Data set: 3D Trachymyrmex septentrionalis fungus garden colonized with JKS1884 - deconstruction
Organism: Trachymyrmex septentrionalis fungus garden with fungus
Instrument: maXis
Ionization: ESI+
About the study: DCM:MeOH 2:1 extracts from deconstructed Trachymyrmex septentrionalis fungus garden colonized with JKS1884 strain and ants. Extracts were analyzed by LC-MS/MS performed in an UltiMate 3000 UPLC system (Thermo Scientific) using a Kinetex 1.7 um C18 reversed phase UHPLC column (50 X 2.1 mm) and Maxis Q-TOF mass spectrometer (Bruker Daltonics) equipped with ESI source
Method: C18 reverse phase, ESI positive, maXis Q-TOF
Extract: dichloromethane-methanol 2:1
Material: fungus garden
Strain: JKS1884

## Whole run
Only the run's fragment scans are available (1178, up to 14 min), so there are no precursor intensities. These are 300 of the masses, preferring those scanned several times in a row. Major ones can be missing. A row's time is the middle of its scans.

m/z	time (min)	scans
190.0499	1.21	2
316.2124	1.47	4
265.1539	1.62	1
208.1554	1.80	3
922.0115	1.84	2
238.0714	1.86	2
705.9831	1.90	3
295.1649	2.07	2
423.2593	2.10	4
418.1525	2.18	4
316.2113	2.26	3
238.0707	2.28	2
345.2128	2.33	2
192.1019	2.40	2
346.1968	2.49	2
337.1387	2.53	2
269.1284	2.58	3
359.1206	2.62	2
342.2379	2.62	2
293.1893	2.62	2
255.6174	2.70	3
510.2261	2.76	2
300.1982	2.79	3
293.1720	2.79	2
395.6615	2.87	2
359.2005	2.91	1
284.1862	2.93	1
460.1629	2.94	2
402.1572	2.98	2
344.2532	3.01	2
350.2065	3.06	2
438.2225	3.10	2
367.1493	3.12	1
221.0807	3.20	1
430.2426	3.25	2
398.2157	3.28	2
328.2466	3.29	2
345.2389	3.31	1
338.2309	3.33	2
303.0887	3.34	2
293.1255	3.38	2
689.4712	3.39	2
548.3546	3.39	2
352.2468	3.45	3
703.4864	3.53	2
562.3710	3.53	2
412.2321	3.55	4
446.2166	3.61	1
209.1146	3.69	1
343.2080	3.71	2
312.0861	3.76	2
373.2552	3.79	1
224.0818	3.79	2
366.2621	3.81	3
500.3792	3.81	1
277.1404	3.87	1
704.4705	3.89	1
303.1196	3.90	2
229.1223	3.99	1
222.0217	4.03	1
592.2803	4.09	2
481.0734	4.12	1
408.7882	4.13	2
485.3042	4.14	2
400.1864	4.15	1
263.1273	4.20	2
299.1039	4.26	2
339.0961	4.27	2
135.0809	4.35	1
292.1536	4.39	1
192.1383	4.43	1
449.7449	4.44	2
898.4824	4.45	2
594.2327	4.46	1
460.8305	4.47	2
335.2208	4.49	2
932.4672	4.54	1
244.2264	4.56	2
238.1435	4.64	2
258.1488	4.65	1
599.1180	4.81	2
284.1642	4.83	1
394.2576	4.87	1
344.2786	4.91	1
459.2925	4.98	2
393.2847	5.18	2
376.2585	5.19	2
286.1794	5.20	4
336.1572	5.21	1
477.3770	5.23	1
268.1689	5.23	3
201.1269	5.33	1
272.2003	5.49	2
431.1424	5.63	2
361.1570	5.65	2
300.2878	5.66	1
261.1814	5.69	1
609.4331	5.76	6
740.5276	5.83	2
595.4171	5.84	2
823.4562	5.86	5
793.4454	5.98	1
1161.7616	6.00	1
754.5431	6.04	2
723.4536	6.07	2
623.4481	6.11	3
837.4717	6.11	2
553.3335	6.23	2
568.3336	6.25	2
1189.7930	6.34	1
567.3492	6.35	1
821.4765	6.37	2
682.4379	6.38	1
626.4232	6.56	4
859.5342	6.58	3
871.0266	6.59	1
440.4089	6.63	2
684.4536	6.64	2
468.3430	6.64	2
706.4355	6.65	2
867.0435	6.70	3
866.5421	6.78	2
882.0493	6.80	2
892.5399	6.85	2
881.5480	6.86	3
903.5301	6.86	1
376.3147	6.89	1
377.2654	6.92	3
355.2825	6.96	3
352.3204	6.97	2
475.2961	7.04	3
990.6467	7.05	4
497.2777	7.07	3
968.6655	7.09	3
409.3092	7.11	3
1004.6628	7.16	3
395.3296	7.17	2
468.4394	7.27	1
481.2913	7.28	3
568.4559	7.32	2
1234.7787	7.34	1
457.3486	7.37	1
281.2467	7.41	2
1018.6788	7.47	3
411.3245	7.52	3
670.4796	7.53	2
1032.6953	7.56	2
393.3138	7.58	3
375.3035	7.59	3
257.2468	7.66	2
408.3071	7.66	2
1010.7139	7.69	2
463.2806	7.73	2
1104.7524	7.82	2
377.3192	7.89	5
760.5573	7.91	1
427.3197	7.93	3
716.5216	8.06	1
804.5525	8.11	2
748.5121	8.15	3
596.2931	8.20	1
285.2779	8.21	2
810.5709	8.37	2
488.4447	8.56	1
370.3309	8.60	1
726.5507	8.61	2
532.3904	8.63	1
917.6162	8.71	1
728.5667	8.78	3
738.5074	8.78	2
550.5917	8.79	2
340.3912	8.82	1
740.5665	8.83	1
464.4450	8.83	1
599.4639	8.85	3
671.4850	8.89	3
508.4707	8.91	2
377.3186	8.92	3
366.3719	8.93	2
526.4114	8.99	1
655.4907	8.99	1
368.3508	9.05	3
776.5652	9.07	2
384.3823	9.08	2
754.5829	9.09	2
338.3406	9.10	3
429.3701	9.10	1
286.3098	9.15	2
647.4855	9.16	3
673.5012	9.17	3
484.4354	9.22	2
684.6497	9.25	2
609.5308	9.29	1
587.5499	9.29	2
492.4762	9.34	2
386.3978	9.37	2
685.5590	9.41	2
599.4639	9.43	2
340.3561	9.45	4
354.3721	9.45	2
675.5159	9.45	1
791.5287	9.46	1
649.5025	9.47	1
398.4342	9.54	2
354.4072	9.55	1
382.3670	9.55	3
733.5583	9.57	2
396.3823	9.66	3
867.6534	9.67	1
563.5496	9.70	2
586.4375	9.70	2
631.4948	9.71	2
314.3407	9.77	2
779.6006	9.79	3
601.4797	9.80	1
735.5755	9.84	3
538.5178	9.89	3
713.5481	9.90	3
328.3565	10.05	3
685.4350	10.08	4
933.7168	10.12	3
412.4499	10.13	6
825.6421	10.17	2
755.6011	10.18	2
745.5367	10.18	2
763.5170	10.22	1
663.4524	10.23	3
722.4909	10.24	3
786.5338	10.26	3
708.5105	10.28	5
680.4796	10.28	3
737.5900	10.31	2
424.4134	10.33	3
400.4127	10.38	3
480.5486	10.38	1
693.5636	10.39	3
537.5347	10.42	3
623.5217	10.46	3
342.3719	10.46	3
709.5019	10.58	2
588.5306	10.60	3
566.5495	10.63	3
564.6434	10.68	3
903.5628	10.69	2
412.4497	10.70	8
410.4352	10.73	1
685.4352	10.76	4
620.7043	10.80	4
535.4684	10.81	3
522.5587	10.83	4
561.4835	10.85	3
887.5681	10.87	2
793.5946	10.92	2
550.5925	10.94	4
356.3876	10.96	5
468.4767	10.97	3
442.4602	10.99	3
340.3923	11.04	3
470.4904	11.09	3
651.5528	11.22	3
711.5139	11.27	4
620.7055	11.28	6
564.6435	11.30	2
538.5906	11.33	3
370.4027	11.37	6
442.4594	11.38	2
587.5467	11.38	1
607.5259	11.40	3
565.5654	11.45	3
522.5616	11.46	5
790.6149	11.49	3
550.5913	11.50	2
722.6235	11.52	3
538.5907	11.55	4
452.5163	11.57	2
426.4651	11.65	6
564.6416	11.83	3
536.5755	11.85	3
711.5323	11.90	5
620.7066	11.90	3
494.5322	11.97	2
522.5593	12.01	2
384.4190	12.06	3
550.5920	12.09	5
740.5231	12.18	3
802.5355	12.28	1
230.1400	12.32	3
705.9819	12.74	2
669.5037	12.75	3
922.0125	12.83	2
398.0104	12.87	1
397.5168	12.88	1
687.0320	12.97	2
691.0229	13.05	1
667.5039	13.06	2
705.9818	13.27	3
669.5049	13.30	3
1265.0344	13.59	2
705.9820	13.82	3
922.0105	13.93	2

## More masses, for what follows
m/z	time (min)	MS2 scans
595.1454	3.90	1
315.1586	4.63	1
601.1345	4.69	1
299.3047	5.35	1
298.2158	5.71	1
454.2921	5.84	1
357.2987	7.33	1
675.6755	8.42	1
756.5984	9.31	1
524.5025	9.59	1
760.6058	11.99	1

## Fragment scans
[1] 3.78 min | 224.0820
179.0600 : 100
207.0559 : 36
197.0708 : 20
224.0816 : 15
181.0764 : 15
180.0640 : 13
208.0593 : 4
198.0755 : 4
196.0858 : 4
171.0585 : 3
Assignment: phenazine-1-carboxamide, C13H9N3O, [M+H]+, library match (level 2). SMILES n1c2ccccc2nc2cccc(C(N)=O)c12.
Peak formulas, by exact mass:
- 179.0600: C12H7N2+
- 197.0708: C12H9N2O+
- 207.0559: C13H7N2O+
- 224.0816: precursor

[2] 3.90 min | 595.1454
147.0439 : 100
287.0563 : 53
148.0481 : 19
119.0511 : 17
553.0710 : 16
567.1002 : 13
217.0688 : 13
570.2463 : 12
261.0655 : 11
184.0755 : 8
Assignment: Tentatively Tiliroside, O=C(C=Cc1ccc(O)cc1)OCC1OC(Oc2c(-c3ccc(O)cc3)oc3cc(O)cc(O)c3c2=O)C(O)C(O)C1O or a related isomer (C30H26O13, [M+H]+).
Peak formulas, by exact mass:
- 147.0439: C9H7O2+
- 287.0563: C15H11O6+

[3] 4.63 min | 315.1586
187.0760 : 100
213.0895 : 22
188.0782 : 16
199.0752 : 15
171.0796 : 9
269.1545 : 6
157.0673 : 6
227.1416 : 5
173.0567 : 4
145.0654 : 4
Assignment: Tentatively CC(=O)c1ccc2c(c1)C(=O)CC1C(C)(C(=O)O)CCCC21C (C19H22O4, [M+H]+). Likely class: Prenol lipids.
Peak formulas, by exact mass:
- 145.0654: C10H9O+
- 171.0796: C12H11O+
- 187.0760: C12H11O2+
- 199.0752: C13H11O2+
- 269.1545: C18H21O2+
Structure candidates for C19H22O4 [M+H]+, most likely first:
- CC(=O)c1ccc2c(c1)C(=O)CC1C(C)(C(=O)O)CCCC21C, p=0.59
- other, p=0.41

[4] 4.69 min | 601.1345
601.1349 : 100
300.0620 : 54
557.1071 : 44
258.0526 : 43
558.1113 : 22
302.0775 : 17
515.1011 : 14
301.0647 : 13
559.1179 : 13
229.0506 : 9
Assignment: Tentatively CC(=O)Cc1cc(=O)c2c(O)c3c(O)cc(O)c(-c4c(O)cc(O)c5c(O)c6c(=O)cc(CC(C)O)oc6cc45)c3cc2o1 (C32H24O12, [M+H]+). Likely class: Naphthopyrans.
Peak formulas, by exact mass:
- 229.0506: C13H9O4+
- 258.0526: C14H10O5+•
- 300.0620: C16H12O6+•
- 302.0775: C16H14O6+•
- 557.1071: C30H21O11+
- 601.1349: precursor
Structure candidates for C32H24O12 [M+H]+, most likely first:
- CC(=O)Cc1cc(=O)c2c(O)c3c(O)cc(O)c(-c4c(O)cc(O)c5c(O)c6c(=O)cc(CC(C)O)oc6cc45)c3cc2o1, p=0.70
- other, p=0.30

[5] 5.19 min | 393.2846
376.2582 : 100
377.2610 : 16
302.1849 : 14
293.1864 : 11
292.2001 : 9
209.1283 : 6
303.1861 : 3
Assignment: Tentatively CC(C)(C)C(=O)Nc1cc(NC(=O)C(C)(C)C)cc(NC(=O)C(C)(C)C)c1 (C21H33N3O3, [M+NH4]+). Likely class: Benzene and substituted derivatives.
Peak formulas, by exact mass:
- 209.1283: C11H17N2O2+
- 293.1864: C16H25N2O3+
- 376.2582: C21H34N3O3+
Structure candidates for C21H33N3O3 [M+NH4]+, most likely first:
- CC(C)(C)C(=O)Nc1cc(NC(=O)C(C)(C)C)cc(NC(=O)C(C)(C)C)c1, p=0.67
- N-[3,5-bis(2-methylbutanoylamino)phenyl]-2-methylbutanamide, CCC(C)C(=O)Nc1cc(NC(=O)C(C)CC)cc(NC(=O)C(C)CC)c1, p=0.05
- other, p=0.28

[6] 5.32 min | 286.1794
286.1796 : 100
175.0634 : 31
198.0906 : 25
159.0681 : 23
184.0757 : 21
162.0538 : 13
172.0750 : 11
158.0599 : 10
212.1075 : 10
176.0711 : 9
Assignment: [M+H]+ of C18H23NO2; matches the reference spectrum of [n+]1([O-])c(CC=CCCCCC)c(C)c(O)c2ccccc21.
Peak formulas, by exact mass:
- 158.0599: C10H8NO+
- 159.0681: C10H9NO+•
- 172.0750: C11H10NO+
- 175.0634: C10H9NO2+•
- 176.0711: C10H10NO2+ (*c1c(C)c(O)c2ccccc2[n+]1[O-])
- 184.0757: C12H10NO+
- 198.0906: C13H12NO+
- 212.1075: C14H14NO+
- 286.1796: precursor

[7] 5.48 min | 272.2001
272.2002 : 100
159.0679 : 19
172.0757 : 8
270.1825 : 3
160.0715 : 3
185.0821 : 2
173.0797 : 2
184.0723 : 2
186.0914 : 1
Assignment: Tentatively 2-Nonylquinolin-4(1h)-One, CCCCCCCCCc1cc(=O)c2ccccc2[nH]1 (C18H25NO, [M+H]+).
Peak formulas, by exact mass:
- 159.0679: C10H9NO+•
- 172.0757: C11H10NO+
- 186.0914: C12H12NO+
- 272.2002: precursor
Structure candidates for C18H25NO [M+H]+, most likely first:
- 2-Nonylquinolin-4(1h)-One, CCCCCCCCCc1cc(=O)c2ccccc2[nH]1, p=0.65
- 3-methyl-2-octyl-1H-quinolin-4-one, CCCCCCCCc1[nH]c2ccccc2c(=O)c1C, p=0.04
- other, p=0.31

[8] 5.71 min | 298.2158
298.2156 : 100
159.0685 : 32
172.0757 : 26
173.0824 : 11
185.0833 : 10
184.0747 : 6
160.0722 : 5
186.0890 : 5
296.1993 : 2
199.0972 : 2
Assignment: Tentatively CCCCCCCCC=CCc1cc(=O)c2ccccc2[nH]1 or a related isomer (C20H27NO, [M+H]+). Likely class: Quinolines and derivatives.
Peak formulas, by exact mass:
- 159.0685: C10H9NO+•
- 172.0757: C11H10NO+
- 184.0747: C12H10NO+
- 185.0833: C12H11NO+•
- 298.2156: precursor

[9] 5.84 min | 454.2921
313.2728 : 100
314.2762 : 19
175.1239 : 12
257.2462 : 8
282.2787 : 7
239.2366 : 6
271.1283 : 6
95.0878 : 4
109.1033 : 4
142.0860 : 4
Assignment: LPE 16:0, C21H44NO7P, [M+H]+; lysophosphatidylethanolamine by its class-specific fragments.
Peak formulas, by exact mass:
- 239.2366: C16H31O+
- 257.2462: C16H33O2+
- 282.2787: C18H36NO+
- 313.2728: C19H37O3+

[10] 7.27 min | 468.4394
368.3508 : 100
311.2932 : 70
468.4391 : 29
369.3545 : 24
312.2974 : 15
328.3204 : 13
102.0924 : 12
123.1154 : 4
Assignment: Tentatively CCCCCCCCCCCCCCCCCC(=O)OCCN1C(C)(C)CC(O)CC1(C)C or a related isomer (C29H57NO3, [M+H]+). Likely class: Fatty Acyls.
Peak formulas, by exact mass:
- 311.2932: C20H39O2+
- 328.3204: C20H42NO2+
- 368.3508: C23H46NO2+
- 468.4391: precursor

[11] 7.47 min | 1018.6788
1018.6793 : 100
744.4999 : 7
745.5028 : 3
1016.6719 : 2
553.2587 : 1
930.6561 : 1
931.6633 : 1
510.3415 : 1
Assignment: [M+H-H2O]+ of C53H93N7O13; probably Surfactin C, CC(C)CCCCCCCCCC1CC(O)=NC(CCC(=O)O)C(O)=NC(CC(C)C)C(O)=NC(CC(C)C)C(O)=NC(C(C)C)C(O)=NC(CC(=O)O)C(O)=NC(CC(C)C)C(O)=NC(CC(C)C)C(=O)O1 or a near isomer.
Peak formulas, by exact mass:
- 930.6561: C51H88N5O10+
- 931.6633: C51H89N5O10+•
Structure candidates for C53H93N7O13 [M+H-H2O]+, most likely first:
- Surfactin C, CC(C)CCCCCCCCCC1CC(O)=NC(CCC(=O)O)C(O)=NC(CC(C)C)C(O)=NC(CC(C)C)C(O)=NC(C(C)C)C(O)=NC(CC(=O)O)C(O)=NC(CC(C)C)C(O)=NC(CC(C)C)C(=O)O1, p=0.15
- other, p=0.85

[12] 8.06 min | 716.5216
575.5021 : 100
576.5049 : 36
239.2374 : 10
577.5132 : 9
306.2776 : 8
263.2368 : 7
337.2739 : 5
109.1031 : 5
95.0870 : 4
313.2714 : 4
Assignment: Lipid: PE 34:2 (C39H74NO8P, [M+H]+). Only the total of carbons and double bonds is known.
Peak formulas, by exact mass:
- 239.2374: C16H31O+
- 263.2368: C18H31O+
- 306.2776: C20H36NO+
- 337.2739: C21H37O3+
- 575.5021: C37H67O4+

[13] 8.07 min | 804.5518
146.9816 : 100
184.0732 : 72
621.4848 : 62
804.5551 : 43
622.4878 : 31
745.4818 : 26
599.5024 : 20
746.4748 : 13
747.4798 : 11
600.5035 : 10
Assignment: A weak lead: PC 36:4, C44H80NO8P, [M+Na]+.
Peak formulas, by exact mass:
- 146.9816: C2H5NaO4P+
- 745.4818: C41H71NaO8P+
- 746.4748: C40H70NNaO8P+
- 747.4798: C40H71NNaO8P+•

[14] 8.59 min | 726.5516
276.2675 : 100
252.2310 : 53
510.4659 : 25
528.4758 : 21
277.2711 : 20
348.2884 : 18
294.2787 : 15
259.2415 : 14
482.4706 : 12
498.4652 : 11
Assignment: Lipid HexCer 35:3;O3 (C41H75NO9, [M+H]+); chains and positions are not fixed.
Peak formulas, by exact mass:
- 252.2310: C16H30NO+
- 259.2415: C19H31+
- 276.2675: C19H34N+
- 294.2787: C19H36NO+
- 348.2884: C22H38NO2+
- 482.4706: C34H60N+
- 498.4652: C34H60NO+
- 528.4758: C35H62NO2+

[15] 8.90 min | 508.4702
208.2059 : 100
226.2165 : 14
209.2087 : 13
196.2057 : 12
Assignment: A weak lead: Cer 32:2;O2, C32H61NO3, [M+H]+.
Peak formulas, by exact mass:
- 196.2057: C13H26N+
- 208.2059: C14H26N+
- 226.2165: C14H28NO+

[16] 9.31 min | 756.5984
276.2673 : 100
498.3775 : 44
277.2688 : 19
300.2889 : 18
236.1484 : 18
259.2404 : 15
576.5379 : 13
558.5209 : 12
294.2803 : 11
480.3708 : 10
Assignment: Likely the lipid HexCer 37:2;O3 (C43H81NO9, [M+H]+).
Peak formulas, by exact mass:
- 236.1484: C10H22NO5+
- 276.2673: C19H34N+
- 294.2803: C19H36NO+
- 300.2889: C18H38NO2+
- 480.3708: C28H50NO5+
- 498.3775: C28H52NO6+
- 576.5379: C37H70NO3+

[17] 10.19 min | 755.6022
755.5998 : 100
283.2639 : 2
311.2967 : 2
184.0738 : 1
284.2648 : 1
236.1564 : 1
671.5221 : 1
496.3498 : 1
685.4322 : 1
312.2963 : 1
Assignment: [M+H]+ of SM 38:3;O2, C43H83N2O6P (rule-based lipid annotation).
Peak formulas, by exact mass:
- 184.0738: C5H15NO4P+
- 283.2639: C18H35O2+
- 755.5998: precursor

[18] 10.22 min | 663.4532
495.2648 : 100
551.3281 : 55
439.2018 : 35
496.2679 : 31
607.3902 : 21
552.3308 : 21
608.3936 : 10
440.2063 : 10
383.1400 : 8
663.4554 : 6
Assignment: Level 2: Tris(2,4-di-tert-butylphenyl)phosphate | C42H63O4P | [M+H]+ | CC(C)(C)c1ccc(OP(=O)(Oc2ccc(C(C)(C)C)cc2C(C)(C)C)Oc2ccc(C(C)(C)C)cc2C(C)(C)C)c(C(C)(C)C)c1.
Peak formulas, by exact mass:
- 383.1400: C22H24O4P+
- 439.2018: C26H32O4P+
- 495.2648: C30H40O4P+
- 551.3281: C34H48O4P+
- 607.3902: C38H56O4P+
- 663.4554: precursor

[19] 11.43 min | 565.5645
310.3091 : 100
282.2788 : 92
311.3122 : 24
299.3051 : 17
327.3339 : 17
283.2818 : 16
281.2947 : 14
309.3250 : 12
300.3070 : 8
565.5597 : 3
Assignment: [M+H]+ of C36H72N2O2; probably N-[2-(hexadecanoylamino)ethyl]octadecanamide, CCCCCCCCCCCCCCCCCC(=O)NCCNC(=O)CCCCCCCCCCCCCCC or a near isomer. Likely class: Fatty Acyls.
Peak formulas, by exact mass:
- 281.2947: C18H37N2+
- 282.2788: C18H36NO+
- 299.3051: C18H39N2O+
- 309.3250: C20H41N2+
- 310.3091: C20H40NO+

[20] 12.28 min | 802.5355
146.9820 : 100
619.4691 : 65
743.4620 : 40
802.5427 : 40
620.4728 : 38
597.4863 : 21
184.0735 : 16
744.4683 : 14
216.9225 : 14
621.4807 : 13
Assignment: Lipid PC 36:5 (C44H78NO8P, [M+Na]+); chains and positions are not fixed.
Peak formulas, by exact mass:
- 146.9820: C2H5NaO4P+
- 743.4620: C41H69NaO8P+
- 802.5427: precursor

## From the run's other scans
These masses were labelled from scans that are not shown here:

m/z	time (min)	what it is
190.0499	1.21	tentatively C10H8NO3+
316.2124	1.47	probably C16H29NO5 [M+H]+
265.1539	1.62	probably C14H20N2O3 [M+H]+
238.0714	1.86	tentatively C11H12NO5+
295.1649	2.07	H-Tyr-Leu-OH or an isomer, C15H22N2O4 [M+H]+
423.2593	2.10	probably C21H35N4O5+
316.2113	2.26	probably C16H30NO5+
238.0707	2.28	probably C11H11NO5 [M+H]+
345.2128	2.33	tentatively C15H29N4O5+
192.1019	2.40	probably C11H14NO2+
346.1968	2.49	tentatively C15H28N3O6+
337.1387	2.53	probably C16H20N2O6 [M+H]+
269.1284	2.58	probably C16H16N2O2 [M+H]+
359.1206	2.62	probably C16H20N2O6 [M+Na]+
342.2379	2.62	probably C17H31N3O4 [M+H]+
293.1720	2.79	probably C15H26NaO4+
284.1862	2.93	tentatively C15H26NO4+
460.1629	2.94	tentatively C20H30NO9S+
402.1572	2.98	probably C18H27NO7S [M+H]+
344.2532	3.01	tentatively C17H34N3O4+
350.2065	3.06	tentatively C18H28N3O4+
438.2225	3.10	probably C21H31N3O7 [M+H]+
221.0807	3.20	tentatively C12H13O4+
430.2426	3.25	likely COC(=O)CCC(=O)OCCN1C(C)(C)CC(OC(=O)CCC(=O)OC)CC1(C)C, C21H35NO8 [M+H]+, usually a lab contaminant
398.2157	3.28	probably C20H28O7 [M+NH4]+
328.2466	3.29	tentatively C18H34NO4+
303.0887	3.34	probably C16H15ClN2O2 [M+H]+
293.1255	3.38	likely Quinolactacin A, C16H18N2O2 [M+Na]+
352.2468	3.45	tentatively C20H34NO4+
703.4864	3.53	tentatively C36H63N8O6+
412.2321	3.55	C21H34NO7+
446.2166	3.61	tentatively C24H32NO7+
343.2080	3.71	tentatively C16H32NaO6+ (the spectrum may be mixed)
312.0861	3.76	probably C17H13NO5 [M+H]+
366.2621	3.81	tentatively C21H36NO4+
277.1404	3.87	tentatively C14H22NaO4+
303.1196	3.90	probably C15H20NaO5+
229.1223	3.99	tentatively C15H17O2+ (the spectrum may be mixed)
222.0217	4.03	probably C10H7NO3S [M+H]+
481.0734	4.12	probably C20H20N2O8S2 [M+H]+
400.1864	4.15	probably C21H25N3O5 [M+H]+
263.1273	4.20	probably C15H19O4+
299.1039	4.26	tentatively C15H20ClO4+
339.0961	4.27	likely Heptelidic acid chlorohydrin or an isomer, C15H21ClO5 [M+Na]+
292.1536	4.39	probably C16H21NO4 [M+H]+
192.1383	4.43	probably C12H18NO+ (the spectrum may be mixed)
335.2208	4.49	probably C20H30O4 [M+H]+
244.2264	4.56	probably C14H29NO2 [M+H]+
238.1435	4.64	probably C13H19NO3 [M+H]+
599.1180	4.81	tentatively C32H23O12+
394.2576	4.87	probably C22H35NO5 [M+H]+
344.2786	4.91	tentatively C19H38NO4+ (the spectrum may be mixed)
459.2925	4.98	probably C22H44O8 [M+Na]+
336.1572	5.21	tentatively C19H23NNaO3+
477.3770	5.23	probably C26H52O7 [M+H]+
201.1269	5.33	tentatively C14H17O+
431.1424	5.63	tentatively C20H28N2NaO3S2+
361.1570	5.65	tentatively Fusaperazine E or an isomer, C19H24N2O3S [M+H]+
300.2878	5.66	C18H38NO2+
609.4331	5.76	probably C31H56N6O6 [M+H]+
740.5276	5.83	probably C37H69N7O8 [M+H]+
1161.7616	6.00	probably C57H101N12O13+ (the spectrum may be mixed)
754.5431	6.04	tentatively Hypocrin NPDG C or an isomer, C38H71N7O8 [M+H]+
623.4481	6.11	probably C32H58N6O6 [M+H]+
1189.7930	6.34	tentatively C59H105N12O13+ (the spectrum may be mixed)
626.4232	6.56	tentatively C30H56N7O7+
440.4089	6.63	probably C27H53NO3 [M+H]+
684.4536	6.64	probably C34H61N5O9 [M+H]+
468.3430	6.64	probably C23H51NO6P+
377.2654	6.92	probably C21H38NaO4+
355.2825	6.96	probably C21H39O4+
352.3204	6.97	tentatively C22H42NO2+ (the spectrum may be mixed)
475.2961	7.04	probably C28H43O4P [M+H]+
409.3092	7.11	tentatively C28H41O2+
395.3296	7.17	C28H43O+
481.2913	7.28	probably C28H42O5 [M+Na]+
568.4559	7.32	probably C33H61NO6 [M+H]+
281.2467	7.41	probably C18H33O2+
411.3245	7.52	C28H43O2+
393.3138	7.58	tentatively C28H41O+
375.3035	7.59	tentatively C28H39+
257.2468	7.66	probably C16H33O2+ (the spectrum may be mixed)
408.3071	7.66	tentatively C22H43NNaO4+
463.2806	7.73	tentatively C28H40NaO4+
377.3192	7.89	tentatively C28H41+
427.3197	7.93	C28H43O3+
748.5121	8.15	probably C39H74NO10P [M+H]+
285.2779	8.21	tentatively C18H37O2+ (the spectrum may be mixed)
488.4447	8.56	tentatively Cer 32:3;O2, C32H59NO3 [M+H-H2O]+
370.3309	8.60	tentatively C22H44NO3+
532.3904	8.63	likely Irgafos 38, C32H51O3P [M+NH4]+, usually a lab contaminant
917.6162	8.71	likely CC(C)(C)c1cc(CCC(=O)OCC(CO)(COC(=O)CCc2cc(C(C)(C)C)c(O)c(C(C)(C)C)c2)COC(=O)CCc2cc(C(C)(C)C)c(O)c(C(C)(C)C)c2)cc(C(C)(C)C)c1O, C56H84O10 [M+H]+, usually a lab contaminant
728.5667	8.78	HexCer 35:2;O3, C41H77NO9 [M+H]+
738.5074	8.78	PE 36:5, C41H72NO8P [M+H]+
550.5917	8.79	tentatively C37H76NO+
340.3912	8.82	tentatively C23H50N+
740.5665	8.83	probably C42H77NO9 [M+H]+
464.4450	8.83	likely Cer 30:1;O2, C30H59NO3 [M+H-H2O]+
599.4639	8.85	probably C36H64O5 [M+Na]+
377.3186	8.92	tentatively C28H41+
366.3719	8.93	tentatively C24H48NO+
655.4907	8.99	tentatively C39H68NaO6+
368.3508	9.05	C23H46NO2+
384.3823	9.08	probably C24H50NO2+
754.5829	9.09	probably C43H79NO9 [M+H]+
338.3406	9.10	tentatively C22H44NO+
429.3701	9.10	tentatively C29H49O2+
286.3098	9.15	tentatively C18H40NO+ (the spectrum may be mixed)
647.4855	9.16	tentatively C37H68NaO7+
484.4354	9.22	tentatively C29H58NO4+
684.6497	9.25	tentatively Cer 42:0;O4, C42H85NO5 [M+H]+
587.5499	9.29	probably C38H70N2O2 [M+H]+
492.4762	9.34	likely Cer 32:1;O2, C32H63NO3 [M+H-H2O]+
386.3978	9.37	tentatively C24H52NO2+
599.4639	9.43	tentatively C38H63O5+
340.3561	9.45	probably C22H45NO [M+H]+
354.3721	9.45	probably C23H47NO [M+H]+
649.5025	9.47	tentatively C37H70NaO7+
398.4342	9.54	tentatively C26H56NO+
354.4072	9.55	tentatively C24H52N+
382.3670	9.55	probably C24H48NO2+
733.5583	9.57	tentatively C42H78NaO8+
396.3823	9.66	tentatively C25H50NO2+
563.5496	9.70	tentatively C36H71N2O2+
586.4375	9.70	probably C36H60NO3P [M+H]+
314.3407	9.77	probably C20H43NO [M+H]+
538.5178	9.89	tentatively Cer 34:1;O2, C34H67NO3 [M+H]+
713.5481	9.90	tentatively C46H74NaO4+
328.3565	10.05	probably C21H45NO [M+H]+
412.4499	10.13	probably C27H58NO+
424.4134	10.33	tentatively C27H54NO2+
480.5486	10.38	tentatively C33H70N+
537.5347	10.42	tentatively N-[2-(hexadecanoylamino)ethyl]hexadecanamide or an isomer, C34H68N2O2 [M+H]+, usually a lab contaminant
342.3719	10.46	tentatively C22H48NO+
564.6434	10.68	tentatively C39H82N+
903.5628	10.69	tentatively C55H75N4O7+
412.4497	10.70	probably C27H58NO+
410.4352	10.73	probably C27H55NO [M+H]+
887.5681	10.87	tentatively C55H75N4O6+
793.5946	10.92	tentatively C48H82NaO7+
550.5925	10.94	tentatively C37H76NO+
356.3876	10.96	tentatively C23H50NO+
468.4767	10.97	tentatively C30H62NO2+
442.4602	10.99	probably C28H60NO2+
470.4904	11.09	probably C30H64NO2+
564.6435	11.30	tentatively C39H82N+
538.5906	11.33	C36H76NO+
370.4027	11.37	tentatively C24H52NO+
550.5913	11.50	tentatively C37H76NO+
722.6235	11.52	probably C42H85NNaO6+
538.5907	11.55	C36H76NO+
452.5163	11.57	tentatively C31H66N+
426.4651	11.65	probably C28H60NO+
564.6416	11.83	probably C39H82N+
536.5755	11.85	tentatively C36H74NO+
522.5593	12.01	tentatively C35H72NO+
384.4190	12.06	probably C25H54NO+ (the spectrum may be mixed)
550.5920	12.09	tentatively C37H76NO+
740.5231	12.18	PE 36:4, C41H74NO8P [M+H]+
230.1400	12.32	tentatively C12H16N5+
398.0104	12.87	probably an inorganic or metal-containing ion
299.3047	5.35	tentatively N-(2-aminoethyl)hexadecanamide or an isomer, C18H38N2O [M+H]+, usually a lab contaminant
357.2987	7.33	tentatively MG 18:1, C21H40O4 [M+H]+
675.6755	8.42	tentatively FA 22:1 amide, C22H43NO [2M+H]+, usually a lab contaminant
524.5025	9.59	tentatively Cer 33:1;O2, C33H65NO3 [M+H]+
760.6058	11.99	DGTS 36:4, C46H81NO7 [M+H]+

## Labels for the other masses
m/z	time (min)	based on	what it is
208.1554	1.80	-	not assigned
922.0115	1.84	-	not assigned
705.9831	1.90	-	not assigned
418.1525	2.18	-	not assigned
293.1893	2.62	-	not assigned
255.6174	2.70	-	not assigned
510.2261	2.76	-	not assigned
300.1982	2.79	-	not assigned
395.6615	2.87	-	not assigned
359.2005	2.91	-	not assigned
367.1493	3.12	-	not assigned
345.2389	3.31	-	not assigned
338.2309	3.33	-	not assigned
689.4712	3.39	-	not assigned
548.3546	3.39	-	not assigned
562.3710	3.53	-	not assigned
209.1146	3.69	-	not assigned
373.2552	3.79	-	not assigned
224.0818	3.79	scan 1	putatively phenazine-1-carboxamide, C13H9N3O [M+H]+
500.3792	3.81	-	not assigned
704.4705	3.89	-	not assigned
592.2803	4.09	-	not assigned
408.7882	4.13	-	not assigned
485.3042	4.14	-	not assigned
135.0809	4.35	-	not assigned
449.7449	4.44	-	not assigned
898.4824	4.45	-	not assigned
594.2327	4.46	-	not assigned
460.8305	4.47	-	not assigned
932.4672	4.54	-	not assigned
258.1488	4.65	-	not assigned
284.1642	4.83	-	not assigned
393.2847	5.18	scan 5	tentatively CC(C)(C)C(=O)Nc1cc(NC(=O)C(C)(C)C)cc(NC(=O)C(C)(C)C)c1, C21H33N3O3 [M+NH4]+, usually a lab contaminant
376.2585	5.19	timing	probably [M+H]+ of the molecule that gives 393.2847 (C21H33N3O3), usually a lab contaminant
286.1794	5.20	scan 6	putatively CCCCCC=CCc1c(C)c(O)c2ccccc2[n+]1[O-], C18H23NO2 [M+H]+
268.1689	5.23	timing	probably [M+H-H2O]+ of the molecule that gives 286.1794 (putatively CCCCCC=CCc1c(C)c(O)c2ccccc2[n+]1[O-])
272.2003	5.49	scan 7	tentatively 2-Nonylquinolin-4(1h)-One, C18H25NO [M+H]+
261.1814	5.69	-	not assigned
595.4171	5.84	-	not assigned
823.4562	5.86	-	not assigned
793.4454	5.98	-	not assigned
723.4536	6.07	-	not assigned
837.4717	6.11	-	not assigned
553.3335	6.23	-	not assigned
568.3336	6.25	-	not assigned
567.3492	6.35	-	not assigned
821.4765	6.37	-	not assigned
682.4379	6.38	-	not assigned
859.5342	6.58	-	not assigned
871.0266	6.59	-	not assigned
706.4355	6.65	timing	probably [M+Na]+ of the molecule that gives 684.4536 (C34H61N5O9)
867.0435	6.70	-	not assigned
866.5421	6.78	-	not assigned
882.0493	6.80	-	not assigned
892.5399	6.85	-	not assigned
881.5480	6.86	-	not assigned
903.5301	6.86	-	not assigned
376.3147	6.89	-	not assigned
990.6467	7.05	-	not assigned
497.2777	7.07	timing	probably [M+Na]+ of the molecule that gives 475.2961 (C28H43O4P)
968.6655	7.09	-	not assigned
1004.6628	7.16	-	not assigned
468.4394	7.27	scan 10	tentatively CCCCCCCCCCCCCCCCCC(=O)OCCN1C(C)(C)CC(O)CC1(C)C or an isomer, C29H57NO3 [M+H]+, usually a lab contaminant
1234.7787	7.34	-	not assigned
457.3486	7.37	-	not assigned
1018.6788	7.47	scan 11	likely Surfactin C or an isomer, C53H93N7O13 [M+H-H2O]+
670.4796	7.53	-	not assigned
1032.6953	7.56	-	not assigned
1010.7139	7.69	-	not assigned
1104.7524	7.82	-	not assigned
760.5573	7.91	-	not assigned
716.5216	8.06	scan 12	PE 34:2, C39H74NO8P [M+H]+
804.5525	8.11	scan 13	tentatively PC 36:4, C44H80NO8P [M+Na]+
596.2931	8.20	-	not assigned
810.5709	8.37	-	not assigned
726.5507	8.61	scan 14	HexCer 35:3;O3, C41H75NO9 [M+H]+
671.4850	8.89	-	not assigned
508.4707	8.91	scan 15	tentatively Cer 32:2;O2, C32H61NO3 [M+H]+
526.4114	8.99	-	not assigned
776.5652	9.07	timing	probably [M+Na]+ of the molecule that gives 754.5829 (C43H79NO9)
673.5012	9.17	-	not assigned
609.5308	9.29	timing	probably [M+Na]+ of the molecule that gives 587.5499 (C38H70N2O2)
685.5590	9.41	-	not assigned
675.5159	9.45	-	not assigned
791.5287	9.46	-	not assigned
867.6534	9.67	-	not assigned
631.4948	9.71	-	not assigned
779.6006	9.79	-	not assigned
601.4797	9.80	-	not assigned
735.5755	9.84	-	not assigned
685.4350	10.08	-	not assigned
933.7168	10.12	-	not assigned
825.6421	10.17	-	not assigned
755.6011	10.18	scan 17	SM 38:3;O2, C43H83N2O6P [M+H]+
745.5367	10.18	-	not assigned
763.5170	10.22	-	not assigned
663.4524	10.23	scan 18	putatively Tris(2,4-di-tert-butylphenyl)phosphate, C42H63O4P [M+H]+, usually a lab contaminant
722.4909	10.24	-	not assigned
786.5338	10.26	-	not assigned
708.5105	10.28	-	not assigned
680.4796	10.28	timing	probably [M+NH4]+ of the molecule that gives 663.4524 (putatively Tris(2,4-di-tert-butylphenyl)phosphate), usually a lab contaminant
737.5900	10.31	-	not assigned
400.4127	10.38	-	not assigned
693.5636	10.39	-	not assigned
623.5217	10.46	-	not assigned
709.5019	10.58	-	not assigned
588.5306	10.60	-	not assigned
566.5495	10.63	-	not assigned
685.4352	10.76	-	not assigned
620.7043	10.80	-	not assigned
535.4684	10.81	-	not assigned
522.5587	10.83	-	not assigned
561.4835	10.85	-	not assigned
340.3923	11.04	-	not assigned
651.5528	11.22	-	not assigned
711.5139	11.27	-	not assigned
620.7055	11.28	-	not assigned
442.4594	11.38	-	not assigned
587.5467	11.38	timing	probably [M+Na]+ of the molecule that gives 565.5654 (likely N-[2-(hexadecanoylamino)ethyl]octadecanamide or an isomer), usually a lab contaminant
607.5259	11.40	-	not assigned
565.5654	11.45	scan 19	likely N-[2-(hexadecanoylamino)ethyl]octadecanamide or an isomer, C36H72N2O2 [M+H]+, usually a lab contaminant
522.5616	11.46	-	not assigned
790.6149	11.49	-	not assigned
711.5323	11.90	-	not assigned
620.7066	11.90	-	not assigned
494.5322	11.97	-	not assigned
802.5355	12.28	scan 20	PC 36:5, C44H78NO8P [M+Na]+
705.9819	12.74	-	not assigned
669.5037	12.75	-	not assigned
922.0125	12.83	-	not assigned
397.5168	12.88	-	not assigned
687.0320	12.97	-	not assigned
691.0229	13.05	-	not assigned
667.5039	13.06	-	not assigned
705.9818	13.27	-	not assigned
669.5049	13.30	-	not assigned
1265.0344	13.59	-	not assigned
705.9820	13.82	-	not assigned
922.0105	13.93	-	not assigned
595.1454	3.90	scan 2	tentatively Tiliroside or an isomer, C30H26O13 [M+H]+
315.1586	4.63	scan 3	tentatively CC(=O)c1ccc2c(c1)C(=O)CC1C(C)(C(=O)O)CCCC21C, C19H22O4 [M+H]+
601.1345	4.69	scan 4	tentatively CC(=O)Cc1cc(=O)c2c(O)c3c(O)cc(O)c(-c4c(O)cc(O)c5c(O)c6c(=O)cc(CC(C)O)oc6cc45)c3cc2o1, C32H24O12 [M+H]+
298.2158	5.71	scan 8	tentatively CCCCCCCCC=CCc1cc(=O)c2ccccc2[nH]1 or an isomer, C20H27NO [M+H]+
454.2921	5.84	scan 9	LPE 16:0, C21H44NO7P [M+H]+
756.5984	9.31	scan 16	likely HexCer 37:2;O3, C43H81NO9 [M+H]+

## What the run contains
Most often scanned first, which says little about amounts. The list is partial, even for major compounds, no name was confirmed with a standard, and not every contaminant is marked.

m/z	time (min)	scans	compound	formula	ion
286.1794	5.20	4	putatively CCCCCC=CCc1c(C)c(O)c2ccccc2[n+]1[O-]	C18H23NO2	[M+H]+
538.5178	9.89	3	tentatively Cer 34:1;O2	C34H67NO3	[M+H]+
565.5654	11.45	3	likely N-[2-(hexadecanoylamino)ethyl]octadecanamide or an isomer, usually a lab contaminant	C36H72N2O2	[M+H]+
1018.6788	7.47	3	likely Surfactin C or an isomer	C53H93N7O13	[M+H-H2O]+
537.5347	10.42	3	tentatively N-[2-(hexadecanoylamino)ethyl]hexadecanamide or an isomer, usually a lab contaminant	C34H68N2O2	[M+H]+
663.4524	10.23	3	putatively Tris(2,4-di-tert-butylphenyl)phosphate, usually a lab contaminant	C42H63O4P	[M+H]+
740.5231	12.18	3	PE 36:4	C41H74NO8P	[M+H]+
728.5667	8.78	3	HexCer 35:2;O3	C41H77NO9	[M+H]+
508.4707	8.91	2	tentatively Cer 32:2;O2	C32H61NO3	[M+H]+
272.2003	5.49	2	tentatively 2-Nonylquinolin-4(1h)-One	C18H25NO	[M+H]+
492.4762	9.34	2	likely Cer 32:1;O2	C32H63NO3	[M+H-H2O]+
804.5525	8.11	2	tentatively PC 36:4	C44H80NO8P	[M+Na]+
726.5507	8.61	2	HexCer 35:3;O3	C41H75NO9	[M+H]+
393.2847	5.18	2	tentatively CC(C)(C)C(=O)Nc1cc(NC(=O)C(C)(C)C)cc(NC(=O)C(C)(C)C)c1, usually a lab contaminant	C21H33N3O3	[M+NH4]+
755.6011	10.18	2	SM 38:3;O2	C43H83N2O6P	[M+H]+
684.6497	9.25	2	tentatively Cer 42:0;O4	C42H85NO5	[M+H]+
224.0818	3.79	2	putatively phenazine-1-carboxamide	C13H9N3O	[M+H]+
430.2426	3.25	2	likely COC(=O)CCC(=O)OCCN1C(C)(C)CC(OC(=O)CCC(=O)OC)CC1(C)C, usually a lab contaminant	C21H35NO8	[M+H]+
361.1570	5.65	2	tentatively Fusaperazine E or an isomer	C19H24N2O3S	[M+H]+
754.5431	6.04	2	tentatively Hypocrin NPDG C or an isomer	C38H71N7O8	[M+H]+
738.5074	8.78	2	PE 36:5	C41H72NO8P	[M+H]+
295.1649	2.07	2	H-Tyr-Leu-OH or an isomer	C15H22N2O4	[M+H]+
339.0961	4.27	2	likely Heptelidic acid chlorohydrin or an isomer	C15H21ClO5	[M+Na]+
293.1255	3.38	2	likely Quinolactacin A	C16H18N2O2	[M+Na]+
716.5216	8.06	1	PE 34:2	C39H74NO8P	[M+H]+
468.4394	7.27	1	tentatively CCCCCCCCCCCCCCCCCC(=O)OCCN1C(C)(C)CC(O)CC1(C)C or an isomer, usually a lab contaminant	C29H57NO3	[M+H]+
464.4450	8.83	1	likely Cer 30:1;O2	C30H59NO3	[M+H-H2O]+
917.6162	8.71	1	likely CC(C)(C)c1cc(CCC(=O)OCC(CO)(COC(=O)CCc2cc(C(C)(C)C)c(O)c(C(C)(C)C)c2)COC(=O)CCc2cc(C(C)(C)C)c(O)c(C(C)(C)C)c2)cc(C(C)(C)C)c1O, usually a lab contaminant	C56H84O10	[M+H]+
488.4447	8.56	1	tentatively Cer 32:3;O2	C32H59NO3	[M+H-H2O]+
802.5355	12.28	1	PC 36:5	C44H78NO8P	[M+Na]+
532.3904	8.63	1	likely Irgafos 38, usually a lab contaminant	C32H51O3P	[M+NH4]+
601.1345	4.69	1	tentatively CC(=O)Cc1cc(=O)c2c(O)c3c(O)cc(O)c(-c4c(O)cc(O)c5c(O)c6c(=O)cc(CC(C)O)oc6cc45)c3cc2o1	C32H24O12	[M+H]+
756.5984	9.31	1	likely HexCer 37:2;O3	C43H81NO9	[M+H]+
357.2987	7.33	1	tentatively MG 18:1	C21H40O4	[M+H]+
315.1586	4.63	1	tentatively CC(=O)c1ccc2c(c1)C(=O)CC1C(C)(C(=O)O)CCCC21C	C19H22O4	[M+H]+
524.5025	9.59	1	tentatively Cer 33:1;O2	C33H65NO3	[M+H]+
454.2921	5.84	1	LPE 16:0	C21H44NO7P	[M+H]+
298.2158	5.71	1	tentatively CCCCCCCCC=CCc1cc(=O)c2ccccc2[nH]1 or an isomer	C20H27NO	[M+H]+
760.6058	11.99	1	DGTS 36:4	C46H81NO7	[M+H]+
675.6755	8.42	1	tentatively FA 22:1 amide, usually a lab contaminant	C22H43NO	[2M+H]+
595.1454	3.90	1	tentatively Tiliroside or an isomer	C30H26O13	[M+H]+
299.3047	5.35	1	tentatively N-(2-aminoethyl)hexadecanamide or an isomer, usually a lab contaminant	C18H38N2O	[M+H]+